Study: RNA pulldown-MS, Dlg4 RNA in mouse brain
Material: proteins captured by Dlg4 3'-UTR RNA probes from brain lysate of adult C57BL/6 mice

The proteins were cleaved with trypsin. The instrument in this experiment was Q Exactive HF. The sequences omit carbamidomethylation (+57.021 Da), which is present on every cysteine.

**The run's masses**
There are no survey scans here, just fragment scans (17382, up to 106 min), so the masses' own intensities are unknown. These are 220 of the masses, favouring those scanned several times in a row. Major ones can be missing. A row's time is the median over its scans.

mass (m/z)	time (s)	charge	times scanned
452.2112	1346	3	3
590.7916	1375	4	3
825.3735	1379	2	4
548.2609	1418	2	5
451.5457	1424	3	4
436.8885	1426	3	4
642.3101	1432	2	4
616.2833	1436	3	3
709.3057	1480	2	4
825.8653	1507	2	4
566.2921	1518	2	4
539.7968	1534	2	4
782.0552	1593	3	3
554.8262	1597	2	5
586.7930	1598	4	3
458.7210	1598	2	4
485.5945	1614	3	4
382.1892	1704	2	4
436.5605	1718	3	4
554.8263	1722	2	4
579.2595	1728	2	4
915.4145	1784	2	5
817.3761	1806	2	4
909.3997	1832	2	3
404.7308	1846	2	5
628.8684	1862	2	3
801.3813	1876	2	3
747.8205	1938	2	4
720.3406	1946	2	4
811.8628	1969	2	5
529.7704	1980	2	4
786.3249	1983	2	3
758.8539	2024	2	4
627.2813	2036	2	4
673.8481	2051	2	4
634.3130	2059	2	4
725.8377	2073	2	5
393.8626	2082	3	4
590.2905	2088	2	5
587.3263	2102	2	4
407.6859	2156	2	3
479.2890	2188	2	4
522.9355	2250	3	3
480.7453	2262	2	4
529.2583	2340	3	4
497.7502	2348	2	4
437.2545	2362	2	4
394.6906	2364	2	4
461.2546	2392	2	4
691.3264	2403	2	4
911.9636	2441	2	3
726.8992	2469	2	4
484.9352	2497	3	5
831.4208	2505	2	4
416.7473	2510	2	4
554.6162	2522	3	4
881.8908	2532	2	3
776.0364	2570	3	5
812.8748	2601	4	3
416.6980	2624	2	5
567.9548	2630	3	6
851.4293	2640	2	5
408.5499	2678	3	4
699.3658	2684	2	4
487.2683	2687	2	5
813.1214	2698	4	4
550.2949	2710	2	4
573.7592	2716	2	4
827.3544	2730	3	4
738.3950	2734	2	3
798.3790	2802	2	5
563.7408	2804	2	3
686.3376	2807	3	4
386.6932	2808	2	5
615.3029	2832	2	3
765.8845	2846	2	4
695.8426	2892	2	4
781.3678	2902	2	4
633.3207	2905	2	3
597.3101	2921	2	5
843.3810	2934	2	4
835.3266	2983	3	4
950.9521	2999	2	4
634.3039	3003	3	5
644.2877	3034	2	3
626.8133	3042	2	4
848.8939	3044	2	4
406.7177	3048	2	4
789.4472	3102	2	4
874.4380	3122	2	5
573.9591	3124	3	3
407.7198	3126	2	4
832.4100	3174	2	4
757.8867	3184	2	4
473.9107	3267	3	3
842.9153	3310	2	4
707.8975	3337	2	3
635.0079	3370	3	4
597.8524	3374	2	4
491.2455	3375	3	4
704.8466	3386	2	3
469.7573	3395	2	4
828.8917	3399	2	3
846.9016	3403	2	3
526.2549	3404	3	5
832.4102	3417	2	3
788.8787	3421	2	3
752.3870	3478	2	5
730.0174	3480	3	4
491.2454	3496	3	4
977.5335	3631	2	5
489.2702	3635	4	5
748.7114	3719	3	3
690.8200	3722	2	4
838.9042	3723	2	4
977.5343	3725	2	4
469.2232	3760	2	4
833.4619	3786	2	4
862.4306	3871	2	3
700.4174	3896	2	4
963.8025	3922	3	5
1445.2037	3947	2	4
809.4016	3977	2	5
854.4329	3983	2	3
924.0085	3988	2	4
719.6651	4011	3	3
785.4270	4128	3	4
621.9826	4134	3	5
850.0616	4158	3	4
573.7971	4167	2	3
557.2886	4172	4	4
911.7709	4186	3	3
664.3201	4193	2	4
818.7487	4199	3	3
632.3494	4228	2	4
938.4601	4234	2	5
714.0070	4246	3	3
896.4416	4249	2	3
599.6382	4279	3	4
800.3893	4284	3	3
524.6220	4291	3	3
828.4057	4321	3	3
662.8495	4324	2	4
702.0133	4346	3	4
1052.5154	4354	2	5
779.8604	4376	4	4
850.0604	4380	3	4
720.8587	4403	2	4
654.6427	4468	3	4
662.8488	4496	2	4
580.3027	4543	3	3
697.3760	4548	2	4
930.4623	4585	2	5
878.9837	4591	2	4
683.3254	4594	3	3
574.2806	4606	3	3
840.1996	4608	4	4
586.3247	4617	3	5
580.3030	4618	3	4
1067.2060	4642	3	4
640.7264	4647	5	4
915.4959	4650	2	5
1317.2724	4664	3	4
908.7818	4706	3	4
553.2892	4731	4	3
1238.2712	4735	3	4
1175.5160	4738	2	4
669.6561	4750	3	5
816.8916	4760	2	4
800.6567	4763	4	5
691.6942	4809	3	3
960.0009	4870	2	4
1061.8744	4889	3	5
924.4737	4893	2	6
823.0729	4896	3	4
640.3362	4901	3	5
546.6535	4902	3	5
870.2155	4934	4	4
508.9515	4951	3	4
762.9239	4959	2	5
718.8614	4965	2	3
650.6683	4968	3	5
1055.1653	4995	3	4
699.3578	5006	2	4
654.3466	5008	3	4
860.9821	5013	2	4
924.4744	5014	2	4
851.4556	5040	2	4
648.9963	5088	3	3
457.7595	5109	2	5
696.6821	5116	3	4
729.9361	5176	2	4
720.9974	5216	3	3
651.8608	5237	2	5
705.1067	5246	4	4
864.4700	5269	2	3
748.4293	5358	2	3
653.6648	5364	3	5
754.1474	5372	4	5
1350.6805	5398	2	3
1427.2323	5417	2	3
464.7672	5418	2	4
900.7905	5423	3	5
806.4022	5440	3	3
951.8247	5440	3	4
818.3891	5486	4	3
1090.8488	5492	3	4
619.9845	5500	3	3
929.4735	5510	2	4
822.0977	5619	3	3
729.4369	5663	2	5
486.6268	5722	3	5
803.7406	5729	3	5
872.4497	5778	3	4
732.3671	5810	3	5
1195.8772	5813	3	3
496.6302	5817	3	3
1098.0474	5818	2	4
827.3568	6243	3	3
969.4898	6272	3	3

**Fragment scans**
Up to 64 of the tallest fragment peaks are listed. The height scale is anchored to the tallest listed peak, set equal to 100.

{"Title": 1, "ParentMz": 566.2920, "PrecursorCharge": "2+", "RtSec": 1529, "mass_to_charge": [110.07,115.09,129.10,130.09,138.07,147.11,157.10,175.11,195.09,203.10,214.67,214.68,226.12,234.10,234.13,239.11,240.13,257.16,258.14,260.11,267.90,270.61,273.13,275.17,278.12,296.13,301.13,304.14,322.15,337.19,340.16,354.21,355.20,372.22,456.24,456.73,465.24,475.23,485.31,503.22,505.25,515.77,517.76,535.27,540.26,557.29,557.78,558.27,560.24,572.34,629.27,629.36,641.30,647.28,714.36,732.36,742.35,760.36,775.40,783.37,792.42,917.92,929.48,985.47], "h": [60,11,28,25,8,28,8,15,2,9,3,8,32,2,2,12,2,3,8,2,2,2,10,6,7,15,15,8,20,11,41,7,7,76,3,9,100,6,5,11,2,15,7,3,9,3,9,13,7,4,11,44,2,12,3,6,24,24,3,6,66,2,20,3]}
Peptide call: TTHYGSLPQK (99%)
Labelled peaks: 147.11: y1 +K, 275.17: y2 +Q, 372.22: y3 +P, 485.31: y4 +L, 572.34: y5 +S, 629.36: y6 +G, 792.42: y7 +Y, 929.48: y8 +H, 465.24: y8(2+), 515.77: y9(2+) +T, 203.10: b2 +TT, 340.16: b3 +H, 503.22: b4 +Y, 560.24: b5 +G, 647.28: b6 +S, 760.36: b7 +L, 985.47: b9 +PQ, 129.10: y1-H2O, 130.09: y1-NH3, 257.16: y2-H2O, 258.14: y2-NH3, 354.21: y3-H2O, 355.20: y3-NH3, 775.40: y7-NH3, 456.24: y8-H2O(2+), 456.73: y8-NH3(2+), 322.15: b3-H2O, 629.27: b6-H2O, 742.35: b7-H2O, 175.11: a2, 475.23: a4, 732.36: a7, 557.29: precursor-H2O(2+), 557.78: precursor-NH3(2+), 226.12: internal PQ, 239.11: internal TH, 273.13: internal HY-CO, 301.13: internal HY, 110.07: imm. H

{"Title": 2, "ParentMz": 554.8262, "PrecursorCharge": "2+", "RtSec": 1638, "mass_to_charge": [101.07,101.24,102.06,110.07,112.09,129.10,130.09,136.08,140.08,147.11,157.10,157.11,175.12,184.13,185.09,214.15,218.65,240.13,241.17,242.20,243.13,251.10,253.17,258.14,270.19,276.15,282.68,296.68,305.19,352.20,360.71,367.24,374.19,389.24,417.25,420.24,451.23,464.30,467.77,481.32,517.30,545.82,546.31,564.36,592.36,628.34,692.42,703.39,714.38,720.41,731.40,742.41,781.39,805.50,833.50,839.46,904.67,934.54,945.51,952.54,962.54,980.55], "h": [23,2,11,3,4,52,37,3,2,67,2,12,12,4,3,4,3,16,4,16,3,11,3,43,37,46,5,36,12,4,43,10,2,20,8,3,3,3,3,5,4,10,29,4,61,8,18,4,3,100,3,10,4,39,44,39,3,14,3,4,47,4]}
Peptide call: RLPPQQIEK (99%)
Labelled peaks: 147.11: y1 +K, 276.15: y2 +E, 389.24: y3 +I, 517.30: y4 +Q, 742.41: y6 +PQ, 839.46: y7 +P, 420.24: y7(2+), 952.54: y8 +L, 270.19: b2 +RL, 367.24: b3 +P, 464.30: b4 +P, 592.36: b5 +Q, 296.68: b5(2+), 720.41: b6 +Q, 360.71: b6(2+), 833.50: b7 +I, 417.25: b7(2+), 962.54: b8 +E, 129.10: y1-H2O, 130.09: y1-NH3, 258.14: y2-H2O, 467.77: y8-H2O(2+), 253.17: b2-NH3, 703.39: b6-NH3, 352.20: b6-NH3(2+), 945.51: b8-NH3, 242.20: a2, 564.36: a5, 692.42: a6, 805.50: a7, 934.54: a8, 545.82: precursor-H2O(2+), 546.31: precursor-NH3(2+), 243.13: internal IE, 451.23: internal PPQQ, 101.07: imm. Q, 102.06: imm. E, 112.09: imm. R-NH3

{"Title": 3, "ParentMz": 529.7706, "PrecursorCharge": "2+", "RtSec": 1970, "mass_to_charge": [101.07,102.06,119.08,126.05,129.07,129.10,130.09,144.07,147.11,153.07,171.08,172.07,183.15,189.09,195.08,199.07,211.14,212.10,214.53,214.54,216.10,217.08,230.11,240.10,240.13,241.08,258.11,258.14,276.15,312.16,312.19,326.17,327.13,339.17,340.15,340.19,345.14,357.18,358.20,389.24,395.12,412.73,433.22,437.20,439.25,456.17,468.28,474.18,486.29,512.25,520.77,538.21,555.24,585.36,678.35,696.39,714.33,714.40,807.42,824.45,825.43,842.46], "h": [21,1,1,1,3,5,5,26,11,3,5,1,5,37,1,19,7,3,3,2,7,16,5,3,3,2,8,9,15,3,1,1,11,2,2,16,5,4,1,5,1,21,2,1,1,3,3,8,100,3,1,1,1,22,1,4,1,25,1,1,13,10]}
Peptide call: DTQEVPLEK (99%)
Labelled peaks: 147.11: y1 +K, 276.15: y2 +E, 389.24: y3 +L, 486.29: y4 +P, 585.36: y5 +V, 714.40: y6 +E, 842.46: y7 +Q, 217.08: b2 +DT, 345.14: b3 +Q, 474.18: b4 +E, 129.10: y1-H2O, 130.09: y1-NH3, 258.14: y2-H2O, 468.28: y4-H2O, 696.39: y6-H2O, 824.45: y7-H2O, 825.43: y7-NH3, 412.73: y7-H2O(2+), 199.07: b2-H2O, 327.13: b3-H2O, 456.17: b4-H2O, 555.24: b5-H2O, 189.09: a2, 520.77: precursor-H2O(2+), 183.15: internal PL-CO, 211.14: internal PL, 212.10: internal TQ-H2O, 230.11: internal TQ, 240.10: internal QE-H2O, 258.11: internal QE, 326.17: internal EVP, 339.17: internal QEV-H2O, 340.19: internal PLE, 357.18: internal QEV, 439.25: internal EVPL, 101.07: imm. Q, 102.06: imm. E

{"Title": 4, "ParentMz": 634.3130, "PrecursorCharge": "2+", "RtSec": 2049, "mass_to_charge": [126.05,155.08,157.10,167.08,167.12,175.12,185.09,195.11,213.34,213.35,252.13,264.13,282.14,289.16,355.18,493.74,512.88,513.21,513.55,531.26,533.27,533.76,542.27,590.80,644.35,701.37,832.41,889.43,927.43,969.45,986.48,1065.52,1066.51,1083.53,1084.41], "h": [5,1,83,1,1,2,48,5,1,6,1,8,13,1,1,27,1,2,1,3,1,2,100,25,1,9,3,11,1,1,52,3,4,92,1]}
Peptide call: SPPPGMGLNQNR (99%)
Labelled peaks: 175.12: y1 +R, 289.16: y2 +N, 531.26: y4 +NQ, 644.35: y5 +L, 701.37: y6 +G, 832.41: y7 +M, 889.43: y8 +G, 986.48: y9 +P, 493.74: y9(2+), 1083.53: y10 +P, 542.27: y10(2+), 590.80: y11(2+) +P, 185.09: b2 +SP, 282.14: b3 +P, 969.45: y9-NH3, 1066.51: y10-NH3, 533.76: y10-NH3(2+), 167.08: b2-H2O, 264.13: b3-H2O, 157.10: a2, 155.08: internal PG, 167.12: internal PP-CO, 195.11: internal PP, 252.13: internal PPG

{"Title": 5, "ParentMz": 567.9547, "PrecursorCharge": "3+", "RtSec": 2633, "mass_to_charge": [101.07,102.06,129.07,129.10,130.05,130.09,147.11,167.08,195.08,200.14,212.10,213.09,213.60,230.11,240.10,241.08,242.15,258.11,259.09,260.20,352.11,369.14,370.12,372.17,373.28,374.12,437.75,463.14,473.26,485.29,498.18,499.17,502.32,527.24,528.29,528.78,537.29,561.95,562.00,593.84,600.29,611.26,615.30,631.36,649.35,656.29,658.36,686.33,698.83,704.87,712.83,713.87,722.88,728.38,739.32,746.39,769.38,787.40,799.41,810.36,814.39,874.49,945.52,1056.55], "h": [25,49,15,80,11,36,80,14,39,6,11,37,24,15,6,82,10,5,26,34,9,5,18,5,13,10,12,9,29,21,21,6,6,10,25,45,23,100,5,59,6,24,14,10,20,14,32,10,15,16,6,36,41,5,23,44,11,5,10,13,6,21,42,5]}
Peptide call: QEEELQAKDEELLK (99%)
Labelled peaks: 147.11: y1 +K, 260.20: y2 +L, 373.28: y3 +L, 502.32: y4 +E, 631.36: y5 +E, 746.39: y6 +D, 874.49: y7 +K, 437.75: y7(2+), 945.52: y8 +A, 473.26: y8(2+), 537.29: y9(2+) +Q, 593.84: y10(2+) +L, 658.36: y11(2+) +E, 722.88: y12(2+) +E, 787.40: y13(2+) +E, 258.11: b2 +QE, 129.10: y1-H2O, 130.09: y1-NH3, 728.38: y6-H2O, 1056.55: y9-NH3, 528.29: y9-H2O(2+), 528.78: y9-NH3(2+), 649.35: y11-H2O(2+), 713.87: y12-H2O(2+), 240.10: b2-H2O, 241.08: b2-NH3, 369.14: b3-H2O, 370.12: b3-NH3, 498.18: b4-H2O, 499.17: b4-NH3, 611.26: b5-H2O, 739.32: b6-H2O, 810.36: b7-H2O, 527.24: b9-H2O(2+), 656.29: b11-H2O(2+), 712.83: b12-H2O(2+), 101.07: a1, 230.11: a2, 561.95: precursor-H2O(3+), 200.14: internal AK, 242.15: internal LQ, 259.09: internal EE, 372.17: internal EEL, 374.12: internal DEE, 102.06: imm. E

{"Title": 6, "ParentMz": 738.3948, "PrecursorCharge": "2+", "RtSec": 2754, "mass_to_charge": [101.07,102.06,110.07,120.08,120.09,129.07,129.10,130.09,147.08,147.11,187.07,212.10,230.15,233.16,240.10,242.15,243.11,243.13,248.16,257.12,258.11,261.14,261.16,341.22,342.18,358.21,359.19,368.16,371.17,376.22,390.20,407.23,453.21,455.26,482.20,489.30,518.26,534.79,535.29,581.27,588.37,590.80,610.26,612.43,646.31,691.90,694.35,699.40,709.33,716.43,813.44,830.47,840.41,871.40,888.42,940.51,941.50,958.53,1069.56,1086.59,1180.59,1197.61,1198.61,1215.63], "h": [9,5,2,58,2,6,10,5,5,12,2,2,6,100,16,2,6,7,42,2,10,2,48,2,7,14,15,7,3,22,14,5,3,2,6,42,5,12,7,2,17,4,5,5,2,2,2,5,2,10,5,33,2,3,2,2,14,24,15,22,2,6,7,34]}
Peptide call: FLEQQNQVLQTK (99%)
Labelled peaks: 147.11: y1 +K, 248.16: y2 +T, 376.22: y3 +Q, 489.30: y4 +L, 588.37: y5 +V, 716.43: y6 +Q, 830.47: y7 +N, 958.53: y8 +Q, 1086.59: y9 +Q, 1215.63: y10 +E, 261.16: b2 +FL, 390.20: b3 +E, 518.26: b4 +Q, 646.31: b5 +Q, 888.42: b7 +NQ, 129.10: y1-H2O, 130.09: y1-NH3, 230.15: y2-H2O, 358.21: y3-H2O, 359.19: y3-NH3, 699.40: y6-NH3, 813.44: y7-NH3, 407.23: y7-NH3(2+), 940.51: y8-H2O, 941.50: y8-NH3, 1069.56: y9-NH3, 534.79: y9-H2O(2+), 535.29: y9-NH3(2+), 1197.61: y10-H2O, 1198.61: y10-NH3, 871.40: b7-NH3, 233.16: a2, 240.10: internal EQ-H2O, 242.15: internal LQ, 243.11: internal QN, 243.13: internal LE, 257.12: internal QQ, 258.11: internal EQ, 341.22: internal QVL, 342.18: internal NQV, 371.17: internal QQN, 455.26: internal NQVL, 101.07: imm. Q, 102.06: imm. E, 120.08: imm. F

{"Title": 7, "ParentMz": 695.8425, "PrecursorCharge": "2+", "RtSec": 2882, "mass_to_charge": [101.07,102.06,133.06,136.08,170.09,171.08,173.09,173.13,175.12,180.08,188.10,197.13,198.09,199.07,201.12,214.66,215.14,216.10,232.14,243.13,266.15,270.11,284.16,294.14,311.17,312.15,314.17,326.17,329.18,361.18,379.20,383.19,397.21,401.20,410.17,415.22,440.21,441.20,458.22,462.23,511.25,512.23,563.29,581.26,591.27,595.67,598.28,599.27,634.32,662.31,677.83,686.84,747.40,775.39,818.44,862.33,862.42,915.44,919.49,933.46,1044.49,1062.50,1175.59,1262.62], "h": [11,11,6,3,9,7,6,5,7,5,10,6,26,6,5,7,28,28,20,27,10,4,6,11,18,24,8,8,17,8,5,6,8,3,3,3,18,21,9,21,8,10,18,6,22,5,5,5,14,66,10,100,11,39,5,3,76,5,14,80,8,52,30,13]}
Peptide call: QSLEASLAETEGR (99%)
Labelled peaks: 175.12: y1 +R, 232.14: y2 +G, 361.18: y3 +E, 462.23: y4 +T, 591.27: y5 +E, 662.31: y6 +A, 775.39: y7 +L, 862.42: y8 +S, 933.46: y9 +A, 1062.50: y10 +E, 1175.59: y11 +L, 1262.62: y12 +S, 216.10: b2 +QS, 329.18: b3 +L, 458.22: b4 +E, 379.20: y7-H2O(2+), 915.44: y9-H2O, 1044.49: y10-H2O, 198.09: b2-H2O, 199.07: b2-NH3, 311.17: b3-H2O, 312.15: b3-NH3, 440.21: b4-H2O, 441.20: b4-NH3, 511.25: b5-H2O, 512.23: b5-NH3, 598.28: b6-H2O, 599.27: b6-NH3, 101.07: a1, 188.10: a2, 686.84: precursor-H2O(2+), 173.13: internal SL-CO, 201.12: internal SL, 215.14: internal LE-CO, 243.13: internal LE, 314.17: internal LEA, 401.20: internal SLEA, 415.22: internal LAET, 102.06: imm. E

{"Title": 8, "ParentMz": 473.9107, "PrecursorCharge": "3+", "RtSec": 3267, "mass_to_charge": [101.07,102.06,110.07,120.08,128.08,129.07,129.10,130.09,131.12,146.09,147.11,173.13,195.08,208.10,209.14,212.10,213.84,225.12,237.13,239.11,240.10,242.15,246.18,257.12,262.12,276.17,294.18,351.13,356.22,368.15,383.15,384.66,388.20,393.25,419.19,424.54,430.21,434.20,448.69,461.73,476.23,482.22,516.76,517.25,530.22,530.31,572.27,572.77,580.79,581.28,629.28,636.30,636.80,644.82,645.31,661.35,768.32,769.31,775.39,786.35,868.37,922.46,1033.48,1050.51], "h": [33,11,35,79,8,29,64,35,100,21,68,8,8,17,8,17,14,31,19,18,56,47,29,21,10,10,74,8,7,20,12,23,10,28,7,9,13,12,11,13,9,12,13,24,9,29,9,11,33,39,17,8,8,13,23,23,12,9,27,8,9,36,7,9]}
Peptide call: LQQQFNMHVFK (99%)
Labelled peaks: 147.11: y1 +K, 294.18: y2 +F, 393.25: y3 +V, 530.31: y4 +H, 661.35: y5 +M, 775.39: y6 +N, 388.20: y6(2+), 922.46: y7 +F, 461.73: y7(2+), 1050.51: y8 +Q, 242.15: b2 +LQ, 129.10: y1-H2O, 130.09: y1-NH3, 276.17: y2-H2O, 1033.48: y8-NH3, 517.25: y8-NH3(2+), 581.28: y9-NH3(2+), 645.31: y10-NH3(2+), 225.12: b2-NH3, 209.14: internal HV-CO, 237.13: internal HV, 257.12: internal QQ, 262.12: internal FN, 383.15: internal NMH, 482.22: internal NMHV, 530.22: internal FNMH, 101.07: imm. Q, 110.07: imm. H, 120.08: imm. F

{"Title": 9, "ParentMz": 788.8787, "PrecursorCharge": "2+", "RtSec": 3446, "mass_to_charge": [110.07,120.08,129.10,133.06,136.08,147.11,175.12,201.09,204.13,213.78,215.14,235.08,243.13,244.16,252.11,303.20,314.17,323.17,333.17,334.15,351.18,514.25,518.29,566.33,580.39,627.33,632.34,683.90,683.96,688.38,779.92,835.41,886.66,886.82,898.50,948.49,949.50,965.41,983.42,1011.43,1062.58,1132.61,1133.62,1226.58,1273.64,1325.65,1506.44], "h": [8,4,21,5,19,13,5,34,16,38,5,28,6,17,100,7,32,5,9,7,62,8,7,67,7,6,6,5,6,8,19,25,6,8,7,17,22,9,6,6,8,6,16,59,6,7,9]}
Peptide call: NHVPDDFWPPQPK (90%)
Labelled peaks: 147.11: y1 +K, 244.16: y2 +P, 566.33: y5 +PPQ, 1226.58: y10, 1325.65: y11 +V, 252.11: b2 +NH, 351.18: b3 +V, 1011.43: b8, 129.10: y1-H2O, 235.08: b2-NH3, 333.17: b3-H2O, 334.15: b3-NH3, 323.17: internal PPQ, 110.07: imm. H, 120.08: imm. F

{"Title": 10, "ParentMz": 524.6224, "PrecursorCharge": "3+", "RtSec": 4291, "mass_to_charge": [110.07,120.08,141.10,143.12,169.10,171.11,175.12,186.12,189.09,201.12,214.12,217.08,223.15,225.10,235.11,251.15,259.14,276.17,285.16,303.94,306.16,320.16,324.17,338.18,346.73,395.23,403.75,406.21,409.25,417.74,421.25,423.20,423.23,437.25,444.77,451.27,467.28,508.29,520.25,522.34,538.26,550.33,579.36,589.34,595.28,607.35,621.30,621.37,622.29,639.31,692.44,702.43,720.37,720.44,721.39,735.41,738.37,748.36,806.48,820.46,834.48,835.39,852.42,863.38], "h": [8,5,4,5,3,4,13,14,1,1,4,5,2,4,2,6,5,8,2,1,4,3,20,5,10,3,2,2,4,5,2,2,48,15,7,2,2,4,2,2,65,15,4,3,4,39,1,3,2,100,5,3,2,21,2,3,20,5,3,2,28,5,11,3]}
Peptide call: VSHLLGINVTDFTR (99%)
Labelled peaks: 175.12: y1 +R, 276.17: y2 +T, 423.23: y3 +F, 538.26: y4 +D, 639.31: y5 +T, 320.16: y5(2+), 738.37: y6 +V, 852.42: y7 +N, 324.17: b3 +VSH, 437.25: b4 +L, 550.33: b5 +L, 607.35: b6 +G, 720.44: b7 +I, 834.48: b8 +N, 417.74: b8(2+), 467.28: b9(2+) +V, 259.14: y2-NH3, 406.21: y3-NH3, 520.25: y4-H2O, 621.30: y5-H2O, 622.29: y5-NH3, 720.37: y6-H2O, 835.39: y7-NH3, 169.10: b2-H2O, 306.16: b3-H2O, 589.34: b6-H2O, 702.43: b7-H2O, 409.25: a4, 522.34: a5, 579.36: a6, 692.44: a7, 806.48: a8, 143.12: internal LG-CO, 171.11: internal LG, 186.12: internal NV-CO, 189.09: internal TD-CO, 201.12: internal VT, 214.12: internal NV, 217.08: internal TD, 223.15: internal HL-CO, 225.10: internal SH, 251.15: internal HL, 285.16: internal GIN, 338.18: internal SHL, 421.25: internal HLLG, 451.27: internal SHLL, 110.07: imm. H, 120.08: imm. F

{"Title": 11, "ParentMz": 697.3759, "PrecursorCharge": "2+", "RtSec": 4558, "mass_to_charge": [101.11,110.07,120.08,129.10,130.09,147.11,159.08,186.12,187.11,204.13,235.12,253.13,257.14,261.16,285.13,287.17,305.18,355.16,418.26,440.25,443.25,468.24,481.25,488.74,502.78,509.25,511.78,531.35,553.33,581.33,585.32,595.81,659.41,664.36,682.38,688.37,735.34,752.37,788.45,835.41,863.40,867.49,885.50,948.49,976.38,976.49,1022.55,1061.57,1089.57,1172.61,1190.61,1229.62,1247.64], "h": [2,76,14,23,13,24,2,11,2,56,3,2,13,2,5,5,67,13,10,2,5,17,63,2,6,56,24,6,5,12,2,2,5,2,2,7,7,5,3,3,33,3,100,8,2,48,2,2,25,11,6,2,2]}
Peptide call: (-17.03)-QLFHPEQLITGK (99%)
Labelled peaks: 147.11: y1 +K, 204.13: y2 +G, 305.18: y3 +T, 418.26: y4 +I, 531.35: y5 +L, 659.41: y6 +Q, 788.45: y7 +E, 885.50: y8 +P, 443.25: y8(2+), 1022.55: y9 +H, 511.78: y9(2+), 585.32: y10(2+) +F, 509.25: b4, 735.34: b6 +PE, 863.40: b7 +Q, 976.49: b8 +L, 488.74: b8(2+), 1089.57: b9 +I, 1190.61: b10 +T, 595.81: b10(2+), 1247.64: b11 +G, 129.10: y1-H2O, 130.09: y1-NH3, 186.12: y2-H2O, 187.11: y2-NH3, 287.17: y3-H2O, 867.49: y8-H2O, 502.78: y9-H2O(2+), 355.16: b3-NH3, 1172.61: b10-H2O, 1229.62: b11-H2O, 481.25: a4, 835.41: a7, 948.49: a8, 1061.57: a9, 688.37: precursor-H2O(2+), 159.08: internal TG, 235.12: internal HP, 257.14: internal FH-CO, 285.13: internal FH, 468.24: internal PEQL, 581.33: internal PEQLI, 682.38: internal PEQLIT, 101.11: imm. K, 110.07: imm. H, 120.08: imm. F

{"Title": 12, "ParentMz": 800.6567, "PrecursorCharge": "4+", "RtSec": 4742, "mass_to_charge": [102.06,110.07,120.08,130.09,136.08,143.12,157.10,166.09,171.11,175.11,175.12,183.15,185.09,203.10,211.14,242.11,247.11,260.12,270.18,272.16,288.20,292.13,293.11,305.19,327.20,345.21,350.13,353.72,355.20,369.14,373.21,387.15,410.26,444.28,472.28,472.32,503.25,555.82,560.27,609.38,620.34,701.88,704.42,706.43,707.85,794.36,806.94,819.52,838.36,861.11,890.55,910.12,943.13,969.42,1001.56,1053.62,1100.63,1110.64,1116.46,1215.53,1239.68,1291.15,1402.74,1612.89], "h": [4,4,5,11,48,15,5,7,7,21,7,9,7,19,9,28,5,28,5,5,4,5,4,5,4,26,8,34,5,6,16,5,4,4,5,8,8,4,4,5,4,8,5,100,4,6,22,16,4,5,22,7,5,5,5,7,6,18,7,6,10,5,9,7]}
Peptide call: TTGIVM(+15.99)DSGDGVTHTVPIYEGYALPHAILR (99%)
Labelled peaks: 175.12: y1 +R, 288.20: y2 +L, 472.32: y4 +AI, 609.38: y5 +H, 305.19: y5(2+), 706.43: y6 +P, 353.72: y6(2+), 819.52: y7 +L, 410.26: y7(2+), 890.55: y8 +A, 1053.62: y9 +Y, 1110.64: y10 +G, 555.82: y10(2+), 1239.68: y11 +E, 620.34: y11(2+), 1402.74: y12 +Y, 701.88: y12(2+), 1612.89: y14 +PI, 806.94: y14(2+), 1291.15: y24(2+), 861.11: y24(3+), 943.13: y26(3+) +VM(+15.99), 203.10: b2 +TT, 260.12: b3 +G, 373.21: b4 +I, 472.28: b5 +V, 794.36: b16(2+), 185.09: b2-H2O, 242.11: b3-H2O, 355.20: b4-H2O, 175.11: a2, 345.21: a4, 444.28: a5, 143.12: internal GI-CO, 157.10: internal GV, 171.11: internal GI, 183.15: internal PI-CO, 211.14: internal PI, 247.11: internal VM(+15.99), 270.18: internal GIV, 272.16: internal TGI, 292.13: internal GYA, 293.11: internal YE, 350.13: internal YEG, 503.25: internal PIYE, 560.27: internal PIYEG, 102.06: imm. E, 110.07: imm. H, 136.08: imm. Y

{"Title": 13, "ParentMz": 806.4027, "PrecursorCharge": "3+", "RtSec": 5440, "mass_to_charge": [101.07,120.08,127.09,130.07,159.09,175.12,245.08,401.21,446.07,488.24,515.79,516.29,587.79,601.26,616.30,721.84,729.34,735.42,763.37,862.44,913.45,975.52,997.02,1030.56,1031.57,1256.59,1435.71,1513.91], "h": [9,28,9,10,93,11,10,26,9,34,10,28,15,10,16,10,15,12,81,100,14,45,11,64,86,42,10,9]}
Peptide call: DKDQEIIAVDEWIVFQSPER (99%)
Labelled peaks: 175.12: y1 +R, 401.21: y3 +PE, 488.24: y4 +S, 616.30: y5 +Q, 763.37: y6 +F, 862.44: y7 +V, 975.52: y8 +I, 729.34: b6, 913.45: b8 +IA, 1256.59: b11 +VDE, 721.84: b12(2+) +W, 245.08: internal DE, 101.07: imm. Q, 120.08: imm. F, 159.09: imm. W

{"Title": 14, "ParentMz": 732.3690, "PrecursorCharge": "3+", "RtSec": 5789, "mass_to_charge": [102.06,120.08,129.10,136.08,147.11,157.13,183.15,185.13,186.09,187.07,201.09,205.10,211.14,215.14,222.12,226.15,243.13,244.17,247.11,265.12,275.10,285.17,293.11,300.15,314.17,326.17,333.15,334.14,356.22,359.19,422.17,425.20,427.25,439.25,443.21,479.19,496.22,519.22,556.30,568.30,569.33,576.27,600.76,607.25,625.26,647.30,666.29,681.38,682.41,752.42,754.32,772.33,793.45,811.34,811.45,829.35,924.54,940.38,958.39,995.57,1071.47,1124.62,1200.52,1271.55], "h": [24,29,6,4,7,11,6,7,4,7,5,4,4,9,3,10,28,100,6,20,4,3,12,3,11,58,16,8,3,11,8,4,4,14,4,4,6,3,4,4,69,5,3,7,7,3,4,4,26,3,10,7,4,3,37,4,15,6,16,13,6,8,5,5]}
Peptide call: EYFGQFGEIEAIELPIDPK (99%)
Labelled peaks: 147.11: y1 +K, 244.17: y2 +P, 359.19: y3 +D, 569.33: y5 +PI, 285.17: y5(2+), 682.41: y6 +L, 811.45: y7 +E, 924.54: y8 +I, 995.57: y9 +A, 1124.62: y10 +E, 293.11: b2 +EY, 625.26: b5 +FGQ, 772.33: b6 +F, 829.35: b7 +G, 958.39: b8 +E, 1071.47: b9 +I, 1200.52: b10 +E, 1271.55: b11 +A, 129.10: y1-H2O, 226.15: y2-H2O, 793.45: y7-H2O, 275.10: b2-H2O, 422.17: b3-H2O, 479.19: b4-H2O, 607.25: b5-H2O, 754.32: b6-H2O, 811.34: b7-H2O, 940.38: b8-H2O, 102.06: a1, 265.12: a2, 157.13: internal AI-CO, 183.15: internal LP-CO, 185.13: internal AI, 186.09: internal GQ, 187.07: internal GE, 201.09: internal EA, 205.10: internal FG, 211.14: internal LP, 215.14: internal EI-CO, 243.13: internal EI, 300.15: internal GEI, 314.17: internal IEA, 326.17: internal PID, 333.15: internal FGQ, 334.14: internal FGE, 356.22: internal IEL, 427.25: internal IEAI, 439.25: internal LPID, 443.21: internal EIEA, 496.22: internal YFGQ, 120.08: imm. F, 136.08: imm. Y

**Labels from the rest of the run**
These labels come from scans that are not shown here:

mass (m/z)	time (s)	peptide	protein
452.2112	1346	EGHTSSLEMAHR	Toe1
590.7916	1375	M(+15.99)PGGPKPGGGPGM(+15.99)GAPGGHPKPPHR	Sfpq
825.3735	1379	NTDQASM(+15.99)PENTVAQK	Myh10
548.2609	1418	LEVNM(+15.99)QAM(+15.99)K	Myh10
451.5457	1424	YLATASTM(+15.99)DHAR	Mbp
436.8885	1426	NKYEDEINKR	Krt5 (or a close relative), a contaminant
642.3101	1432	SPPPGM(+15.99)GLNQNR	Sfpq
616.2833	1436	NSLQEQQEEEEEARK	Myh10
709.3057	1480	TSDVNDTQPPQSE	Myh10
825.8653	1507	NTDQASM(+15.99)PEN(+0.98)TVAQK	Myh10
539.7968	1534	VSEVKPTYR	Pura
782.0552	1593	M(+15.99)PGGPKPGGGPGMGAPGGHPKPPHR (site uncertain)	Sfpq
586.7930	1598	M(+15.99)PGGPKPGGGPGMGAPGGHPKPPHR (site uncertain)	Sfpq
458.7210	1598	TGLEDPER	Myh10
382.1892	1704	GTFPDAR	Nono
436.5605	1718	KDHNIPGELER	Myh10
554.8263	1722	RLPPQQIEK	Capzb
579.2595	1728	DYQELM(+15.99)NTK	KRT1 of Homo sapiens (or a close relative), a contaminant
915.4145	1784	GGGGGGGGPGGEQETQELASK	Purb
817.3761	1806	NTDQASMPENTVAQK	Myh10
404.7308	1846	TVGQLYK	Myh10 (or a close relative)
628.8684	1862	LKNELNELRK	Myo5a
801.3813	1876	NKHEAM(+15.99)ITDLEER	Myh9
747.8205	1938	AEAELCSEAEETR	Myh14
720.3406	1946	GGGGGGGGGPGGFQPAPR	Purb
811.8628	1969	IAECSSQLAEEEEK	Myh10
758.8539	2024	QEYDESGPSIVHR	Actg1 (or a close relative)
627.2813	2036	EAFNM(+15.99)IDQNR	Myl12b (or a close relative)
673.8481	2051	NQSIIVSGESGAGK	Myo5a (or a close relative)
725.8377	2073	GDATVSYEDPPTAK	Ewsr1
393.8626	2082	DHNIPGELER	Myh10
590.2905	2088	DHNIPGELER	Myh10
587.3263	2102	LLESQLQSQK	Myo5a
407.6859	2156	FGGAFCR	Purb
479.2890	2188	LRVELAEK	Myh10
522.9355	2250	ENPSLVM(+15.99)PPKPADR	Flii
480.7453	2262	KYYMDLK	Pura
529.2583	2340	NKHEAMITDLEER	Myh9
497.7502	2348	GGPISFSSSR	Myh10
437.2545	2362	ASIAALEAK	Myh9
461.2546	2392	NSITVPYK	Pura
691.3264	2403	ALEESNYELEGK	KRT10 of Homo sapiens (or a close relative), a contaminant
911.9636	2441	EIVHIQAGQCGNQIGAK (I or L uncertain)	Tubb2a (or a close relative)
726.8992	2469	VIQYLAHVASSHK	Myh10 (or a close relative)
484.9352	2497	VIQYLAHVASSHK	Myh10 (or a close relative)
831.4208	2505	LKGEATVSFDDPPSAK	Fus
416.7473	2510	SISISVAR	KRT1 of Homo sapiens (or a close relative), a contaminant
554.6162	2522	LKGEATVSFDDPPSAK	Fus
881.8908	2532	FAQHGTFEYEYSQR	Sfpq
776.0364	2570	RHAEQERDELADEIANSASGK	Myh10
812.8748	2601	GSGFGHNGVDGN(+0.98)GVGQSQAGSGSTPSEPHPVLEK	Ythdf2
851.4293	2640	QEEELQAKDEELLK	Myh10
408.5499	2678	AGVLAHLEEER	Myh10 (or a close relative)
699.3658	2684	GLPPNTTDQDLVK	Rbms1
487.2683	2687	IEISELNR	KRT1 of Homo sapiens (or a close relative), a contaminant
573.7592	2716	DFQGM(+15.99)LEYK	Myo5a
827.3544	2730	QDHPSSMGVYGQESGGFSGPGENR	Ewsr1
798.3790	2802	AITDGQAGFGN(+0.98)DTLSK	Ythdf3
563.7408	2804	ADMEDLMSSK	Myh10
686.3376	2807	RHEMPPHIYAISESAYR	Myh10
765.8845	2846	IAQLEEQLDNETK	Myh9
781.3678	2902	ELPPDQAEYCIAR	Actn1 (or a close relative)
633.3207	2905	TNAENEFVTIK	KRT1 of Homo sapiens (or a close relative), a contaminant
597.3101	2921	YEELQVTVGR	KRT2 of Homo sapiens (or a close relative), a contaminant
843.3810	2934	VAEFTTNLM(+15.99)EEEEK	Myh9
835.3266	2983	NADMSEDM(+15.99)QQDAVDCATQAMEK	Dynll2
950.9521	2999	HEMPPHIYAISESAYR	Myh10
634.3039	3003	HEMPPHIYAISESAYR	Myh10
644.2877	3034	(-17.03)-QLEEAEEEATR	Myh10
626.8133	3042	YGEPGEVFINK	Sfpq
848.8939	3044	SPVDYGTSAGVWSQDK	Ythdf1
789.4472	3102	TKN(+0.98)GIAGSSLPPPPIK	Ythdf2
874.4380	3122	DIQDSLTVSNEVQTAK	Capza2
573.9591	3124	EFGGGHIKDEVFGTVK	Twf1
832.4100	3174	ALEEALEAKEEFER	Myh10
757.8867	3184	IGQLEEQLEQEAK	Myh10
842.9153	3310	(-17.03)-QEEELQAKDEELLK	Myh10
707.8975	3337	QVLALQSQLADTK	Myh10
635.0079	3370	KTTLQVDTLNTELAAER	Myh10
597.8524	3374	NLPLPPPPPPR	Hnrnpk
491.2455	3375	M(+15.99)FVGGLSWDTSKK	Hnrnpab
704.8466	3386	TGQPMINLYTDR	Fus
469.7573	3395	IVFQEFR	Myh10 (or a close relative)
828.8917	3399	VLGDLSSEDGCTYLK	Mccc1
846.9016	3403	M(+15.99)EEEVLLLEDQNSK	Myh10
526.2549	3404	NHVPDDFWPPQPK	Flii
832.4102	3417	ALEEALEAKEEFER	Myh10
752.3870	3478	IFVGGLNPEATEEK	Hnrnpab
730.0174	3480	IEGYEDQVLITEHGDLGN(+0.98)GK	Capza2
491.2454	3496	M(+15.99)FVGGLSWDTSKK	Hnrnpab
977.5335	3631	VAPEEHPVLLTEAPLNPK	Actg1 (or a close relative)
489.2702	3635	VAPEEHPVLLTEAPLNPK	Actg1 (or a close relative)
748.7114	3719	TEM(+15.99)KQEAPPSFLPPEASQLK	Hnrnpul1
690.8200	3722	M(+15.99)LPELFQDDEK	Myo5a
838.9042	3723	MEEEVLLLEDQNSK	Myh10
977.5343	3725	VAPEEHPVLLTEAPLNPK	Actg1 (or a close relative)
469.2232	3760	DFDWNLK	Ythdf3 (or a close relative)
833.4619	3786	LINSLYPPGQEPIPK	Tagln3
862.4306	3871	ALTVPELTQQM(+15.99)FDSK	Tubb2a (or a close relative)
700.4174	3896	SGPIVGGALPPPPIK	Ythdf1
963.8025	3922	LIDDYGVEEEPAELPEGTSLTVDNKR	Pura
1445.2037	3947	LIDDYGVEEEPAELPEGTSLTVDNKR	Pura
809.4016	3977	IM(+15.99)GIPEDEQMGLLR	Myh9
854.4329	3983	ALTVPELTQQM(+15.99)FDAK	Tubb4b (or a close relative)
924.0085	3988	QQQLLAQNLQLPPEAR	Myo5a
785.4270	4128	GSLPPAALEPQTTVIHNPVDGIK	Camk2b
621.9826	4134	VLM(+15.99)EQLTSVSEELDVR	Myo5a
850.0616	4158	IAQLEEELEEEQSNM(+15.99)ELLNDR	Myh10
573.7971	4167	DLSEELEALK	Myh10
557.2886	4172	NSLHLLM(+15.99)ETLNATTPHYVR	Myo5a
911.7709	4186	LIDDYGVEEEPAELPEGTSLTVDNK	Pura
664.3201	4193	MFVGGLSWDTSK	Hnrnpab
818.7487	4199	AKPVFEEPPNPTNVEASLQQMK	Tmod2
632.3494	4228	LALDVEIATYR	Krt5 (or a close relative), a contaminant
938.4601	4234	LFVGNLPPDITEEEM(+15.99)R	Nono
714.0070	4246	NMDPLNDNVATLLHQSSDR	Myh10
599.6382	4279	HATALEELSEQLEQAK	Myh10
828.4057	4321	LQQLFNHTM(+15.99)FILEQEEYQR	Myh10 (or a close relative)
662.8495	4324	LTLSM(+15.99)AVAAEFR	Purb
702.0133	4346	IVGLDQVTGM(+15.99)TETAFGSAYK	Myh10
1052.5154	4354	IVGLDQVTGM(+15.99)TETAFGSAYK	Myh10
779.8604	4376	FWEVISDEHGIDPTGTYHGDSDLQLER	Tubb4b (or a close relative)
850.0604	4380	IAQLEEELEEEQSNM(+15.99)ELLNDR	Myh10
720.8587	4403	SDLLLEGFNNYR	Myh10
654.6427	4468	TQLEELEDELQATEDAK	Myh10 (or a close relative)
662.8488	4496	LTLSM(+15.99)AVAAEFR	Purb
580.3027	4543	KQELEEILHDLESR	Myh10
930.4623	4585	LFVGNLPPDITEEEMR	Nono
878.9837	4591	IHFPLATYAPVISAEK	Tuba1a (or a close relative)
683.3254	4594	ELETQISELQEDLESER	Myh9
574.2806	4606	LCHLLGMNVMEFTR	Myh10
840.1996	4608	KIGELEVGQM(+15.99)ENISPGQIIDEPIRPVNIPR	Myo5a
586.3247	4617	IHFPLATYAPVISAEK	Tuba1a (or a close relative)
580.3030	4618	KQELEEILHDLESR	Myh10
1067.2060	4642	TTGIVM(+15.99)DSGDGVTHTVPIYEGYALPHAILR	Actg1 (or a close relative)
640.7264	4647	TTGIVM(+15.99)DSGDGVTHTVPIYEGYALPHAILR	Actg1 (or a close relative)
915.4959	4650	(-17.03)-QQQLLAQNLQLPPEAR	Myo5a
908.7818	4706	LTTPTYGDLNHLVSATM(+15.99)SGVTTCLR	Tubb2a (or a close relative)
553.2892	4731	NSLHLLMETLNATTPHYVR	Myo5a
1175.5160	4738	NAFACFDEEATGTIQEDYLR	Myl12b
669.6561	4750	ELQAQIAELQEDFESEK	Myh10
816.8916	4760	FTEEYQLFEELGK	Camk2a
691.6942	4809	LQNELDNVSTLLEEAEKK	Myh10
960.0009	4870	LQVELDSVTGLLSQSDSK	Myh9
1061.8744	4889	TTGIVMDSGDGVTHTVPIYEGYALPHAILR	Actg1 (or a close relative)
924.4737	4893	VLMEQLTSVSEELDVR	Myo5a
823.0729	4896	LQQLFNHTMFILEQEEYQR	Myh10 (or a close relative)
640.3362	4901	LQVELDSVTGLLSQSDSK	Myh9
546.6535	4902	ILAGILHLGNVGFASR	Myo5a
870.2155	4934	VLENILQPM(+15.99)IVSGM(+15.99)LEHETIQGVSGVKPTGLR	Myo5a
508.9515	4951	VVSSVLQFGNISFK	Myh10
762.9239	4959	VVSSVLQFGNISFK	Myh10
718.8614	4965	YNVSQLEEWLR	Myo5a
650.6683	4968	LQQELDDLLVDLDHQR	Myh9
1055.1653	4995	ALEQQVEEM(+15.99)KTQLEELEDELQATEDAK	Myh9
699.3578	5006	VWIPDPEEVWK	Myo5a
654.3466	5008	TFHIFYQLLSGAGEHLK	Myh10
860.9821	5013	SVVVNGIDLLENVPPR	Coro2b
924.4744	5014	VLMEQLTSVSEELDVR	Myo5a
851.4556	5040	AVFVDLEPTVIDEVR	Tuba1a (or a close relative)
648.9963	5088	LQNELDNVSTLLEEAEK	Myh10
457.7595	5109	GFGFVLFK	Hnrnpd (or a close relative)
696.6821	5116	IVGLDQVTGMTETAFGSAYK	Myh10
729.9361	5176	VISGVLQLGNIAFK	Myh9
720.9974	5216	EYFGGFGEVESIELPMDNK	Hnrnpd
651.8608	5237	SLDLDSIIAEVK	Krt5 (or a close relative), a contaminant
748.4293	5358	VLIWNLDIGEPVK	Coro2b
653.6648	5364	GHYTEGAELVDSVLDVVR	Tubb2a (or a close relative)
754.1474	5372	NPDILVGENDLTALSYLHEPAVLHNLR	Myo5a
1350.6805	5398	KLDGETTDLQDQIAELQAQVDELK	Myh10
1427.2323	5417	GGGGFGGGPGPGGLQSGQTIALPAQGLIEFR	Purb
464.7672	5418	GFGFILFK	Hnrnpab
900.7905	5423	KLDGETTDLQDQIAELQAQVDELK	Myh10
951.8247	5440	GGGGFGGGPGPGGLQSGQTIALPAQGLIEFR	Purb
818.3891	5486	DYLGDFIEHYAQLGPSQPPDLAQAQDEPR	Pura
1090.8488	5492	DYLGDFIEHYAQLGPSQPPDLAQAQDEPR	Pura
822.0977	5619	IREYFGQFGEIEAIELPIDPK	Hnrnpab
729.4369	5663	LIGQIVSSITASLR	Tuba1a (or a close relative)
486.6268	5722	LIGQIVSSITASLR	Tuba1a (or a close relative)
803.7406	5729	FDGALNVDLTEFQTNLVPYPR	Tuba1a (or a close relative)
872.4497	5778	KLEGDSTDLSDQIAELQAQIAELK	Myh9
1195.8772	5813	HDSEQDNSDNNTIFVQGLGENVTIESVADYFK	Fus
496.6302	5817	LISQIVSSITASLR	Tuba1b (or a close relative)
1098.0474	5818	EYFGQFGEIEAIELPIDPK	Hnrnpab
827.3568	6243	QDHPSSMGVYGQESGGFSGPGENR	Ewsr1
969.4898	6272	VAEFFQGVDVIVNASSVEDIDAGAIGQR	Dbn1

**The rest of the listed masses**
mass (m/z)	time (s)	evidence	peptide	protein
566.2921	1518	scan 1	TTHYGSLPQK	Mbp
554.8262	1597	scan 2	RLPPQQIEK	Capzb
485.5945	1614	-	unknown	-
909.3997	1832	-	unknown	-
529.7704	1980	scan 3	DTQEVPLEK	Ythdf3 (or a close relative)
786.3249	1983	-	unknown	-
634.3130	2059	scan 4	SPPPGMGLNQNR	Sfpq
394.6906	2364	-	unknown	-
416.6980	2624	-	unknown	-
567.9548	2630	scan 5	QEEELQAKDEELLK	Myh10
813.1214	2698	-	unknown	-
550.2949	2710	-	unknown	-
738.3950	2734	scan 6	FLEQQNQVLQTK	KRT1 of Homo sapiens (or a close relative), a contaminant
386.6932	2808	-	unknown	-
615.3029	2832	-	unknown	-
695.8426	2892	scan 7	QSLEASLAETEGR	KRT10 of Homo sapiens (or a close relative), a contaminant
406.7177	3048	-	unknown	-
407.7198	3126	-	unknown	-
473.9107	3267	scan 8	LQQQFNMHVFK	Myo5a
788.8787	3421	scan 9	NHVPDDFWPPQPK	Flii
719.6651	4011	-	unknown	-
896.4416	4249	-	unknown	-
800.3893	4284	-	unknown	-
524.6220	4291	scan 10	VSHLLGINVTDFTR	Myh9
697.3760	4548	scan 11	(-17.03)-QLFHPEQLITGK	Tuba1a (or a close relative)
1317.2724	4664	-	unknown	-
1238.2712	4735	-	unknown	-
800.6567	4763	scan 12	TTGIVM(+15.99)DSGDGVTHTVPIYEGYALPHAILR	Actg1 (or a close relative)
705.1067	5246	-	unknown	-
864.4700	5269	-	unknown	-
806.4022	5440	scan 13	DKDQEIIAVDEWIVFQSPER	Dhx36
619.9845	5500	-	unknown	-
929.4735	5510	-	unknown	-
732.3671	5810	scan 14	EYFGQFGEIEAIELPIDPK	Hnrnpab

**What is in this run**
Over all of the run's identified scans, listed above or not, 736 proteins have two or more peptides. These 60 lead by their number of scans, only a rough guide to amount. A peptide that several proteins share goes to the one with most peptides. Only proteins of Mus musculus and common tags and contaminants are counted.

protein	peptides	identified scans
Actin, cytoplasmic 2 (Actg1, P63260) (or a close relative)	46	1560
Myosin-10 (Myh10, Q61879)	195	1135
Unconventional myosin-Va (Myo5a, Q99104)	150	583
Myosin-9 (Myh9, Q8VDD5)	140	571
Unconventional myosin-XVIIIa (Myo18a, Q9JMH9)	115	271
Transcriptional activator protein Pur-alpha (Pura, P42669)	29	270
Spectrin alpha chain, non-erythrocytic 1 (Sptan1, P16546)	138	250
Myosin-14 (Myh14, Q6URW6)	108	241
Spectrin beta chain, non-erythrocytic 1 (Sptbn1, Q62261)	116	212
Tubulin alpha-1A chain (Tuba1a, P68369) (or a close relative)	27	169
Myosin-11 (Myh11, O08638)	89	168
Tubulin beta-2A chain (Tubb2a, Q7TMM9)	27	166
Trypsin (P00761, Sus scrofa), a common contaminant	5	158
Ankyrin-2 (Ank2, Q8C8R3)	105	146
Non-POU domain-containing octamer-binding protein (Nono, Q99K48)	28	133
ATP-dependent DNA/RNA helicase DHX36 (Dhx36, Q8VHK9)	46	126
Drebrin (Dbn1, Q9QXS6)	39	124
Heterogeneous nuclear ribonucleoprotein A/B (Hnrnpab, Q99020)	24	123
Splicing factor, proline- and glutamine-rich (Sfpq, Q8VIJ6)	31	121
Coronin-2B (Coro2b, Q8BH44)	34	113
Heterogeneous nuclear ribonucleoprotein U-like protein 1 (Hnrnpul1, Q8VDM6)	40	110
Unconventional myosin-VI (Myo6, Q64331)	58	109
Transcriptional regulator protein Pur-beta (Purb, O35295)	23	108
DIS3-like exonuclease 2 (Dis3l2, Q8CI75)	51	104
YTH domain-containing family protein 3 (Ythdf3, Q8BYK6)	24	100
Plectin (Plec, Q9QXS1)	97	99
Protein flightless-1 homolog (Flii, Q9JJ28)	47	97
ATP-dependent RNA helicase DDX1 (Ddx1, Q91VR5)	40	94
Keratin, type II cytoskeletal 1 (KRT1, P04264, Homo sapiens), a common contaminant	19	88
Pyruvate carboxylase, mitochondrial (Pc, Q05920)	45	87
Alpha-actinin-1 (Actn1, Q7TPR4)	45	86
Cytoplasmic dynein 1 heavy chain 1 (Dync1h1, Q9JHU4)	73	80
Acetyl-CoA carboxylase 1 (Acaca, Q5SWU9)	71	80
Myosin regulatory light chain 12B (Myl12b, Q3THE2)	11	80
Clathrin heavy chain 1 (Cltc, Q68FD5)	49	75
Neurabin-2 (Ppp1r9b, Q6R891)	33	74
YTH domain-containing family protein 1 (Ythdf1, P59326)	16	69
Microtubule-associated protein 2 (Map2, P20357)	51	65
Heat shock cognate 71 kDa protein (Hspa8, P63017)	30	65
RNA-binding protein EWS (Ewsr1, Q61545)	12	64
Methylcrotonoyl-CoA carboxylase subunit alpha, mitochondrial (Mccc1, Q99MR8)	30	62
Sodium/potassium-transporting ATPase subunit alpha-3 (Atp1a3, Q6PIC6)	36	59
F-actin-capping protein subunit beta (Capzb, P47757)	18	57
Keratin, type II cytoskeletal 5 (Krt5, Q922U2), a common contaminant	25	56
F-actin-capping protein subunit alpha-2 (Capza2, P47754)	14	56
Myelin basic protein (Mbp, P04370)	9	55
RNA-splicing ligase RtcB homolog (Rtcb, Q99LF4)	30	54
Microtubule-associated protein 1A (Map1a, Q9QYR6)	47	52
Calcium/calmodulin-dependent protein kinase type II subunit alpha (Camk2a, P11798)	21	51
Keratin, type I cytoskeletal 14 (KRT14, P02533, Homo sapiens), a common contaminant	27	50
Heterogeneous nuclear ribonucleoprotein D0 (Hnrnpd, Q60668)	20	50
G-rich sequence factor 1 (Grsf1, Q8C5Q4)	18	48
Neurofilament medium polypeptide (Nefm, P08553)	33	47
Tropomodulin-2 (Tmod2, Q9JKK7)	17	46
Dynamin-1 (Dnm1, P39053)	33	45
Nucleolin (Ncl, P09405)	26	45
Sarcoplasmic/endoplasmic reticulum calcium ATPase 2 (Atp2a2, O55143)	33	44
Unconventional myosin-Ie (Myo1e, E9Q634)	33	41
Propionyl-CoA carboxylase alpha chain, mitochondrial (Pcca, Q91ZA3)	32	41
Protein phosphatase 1 regulatory subunit 12A (Ppp1r12a, Q9DBR7)	29	41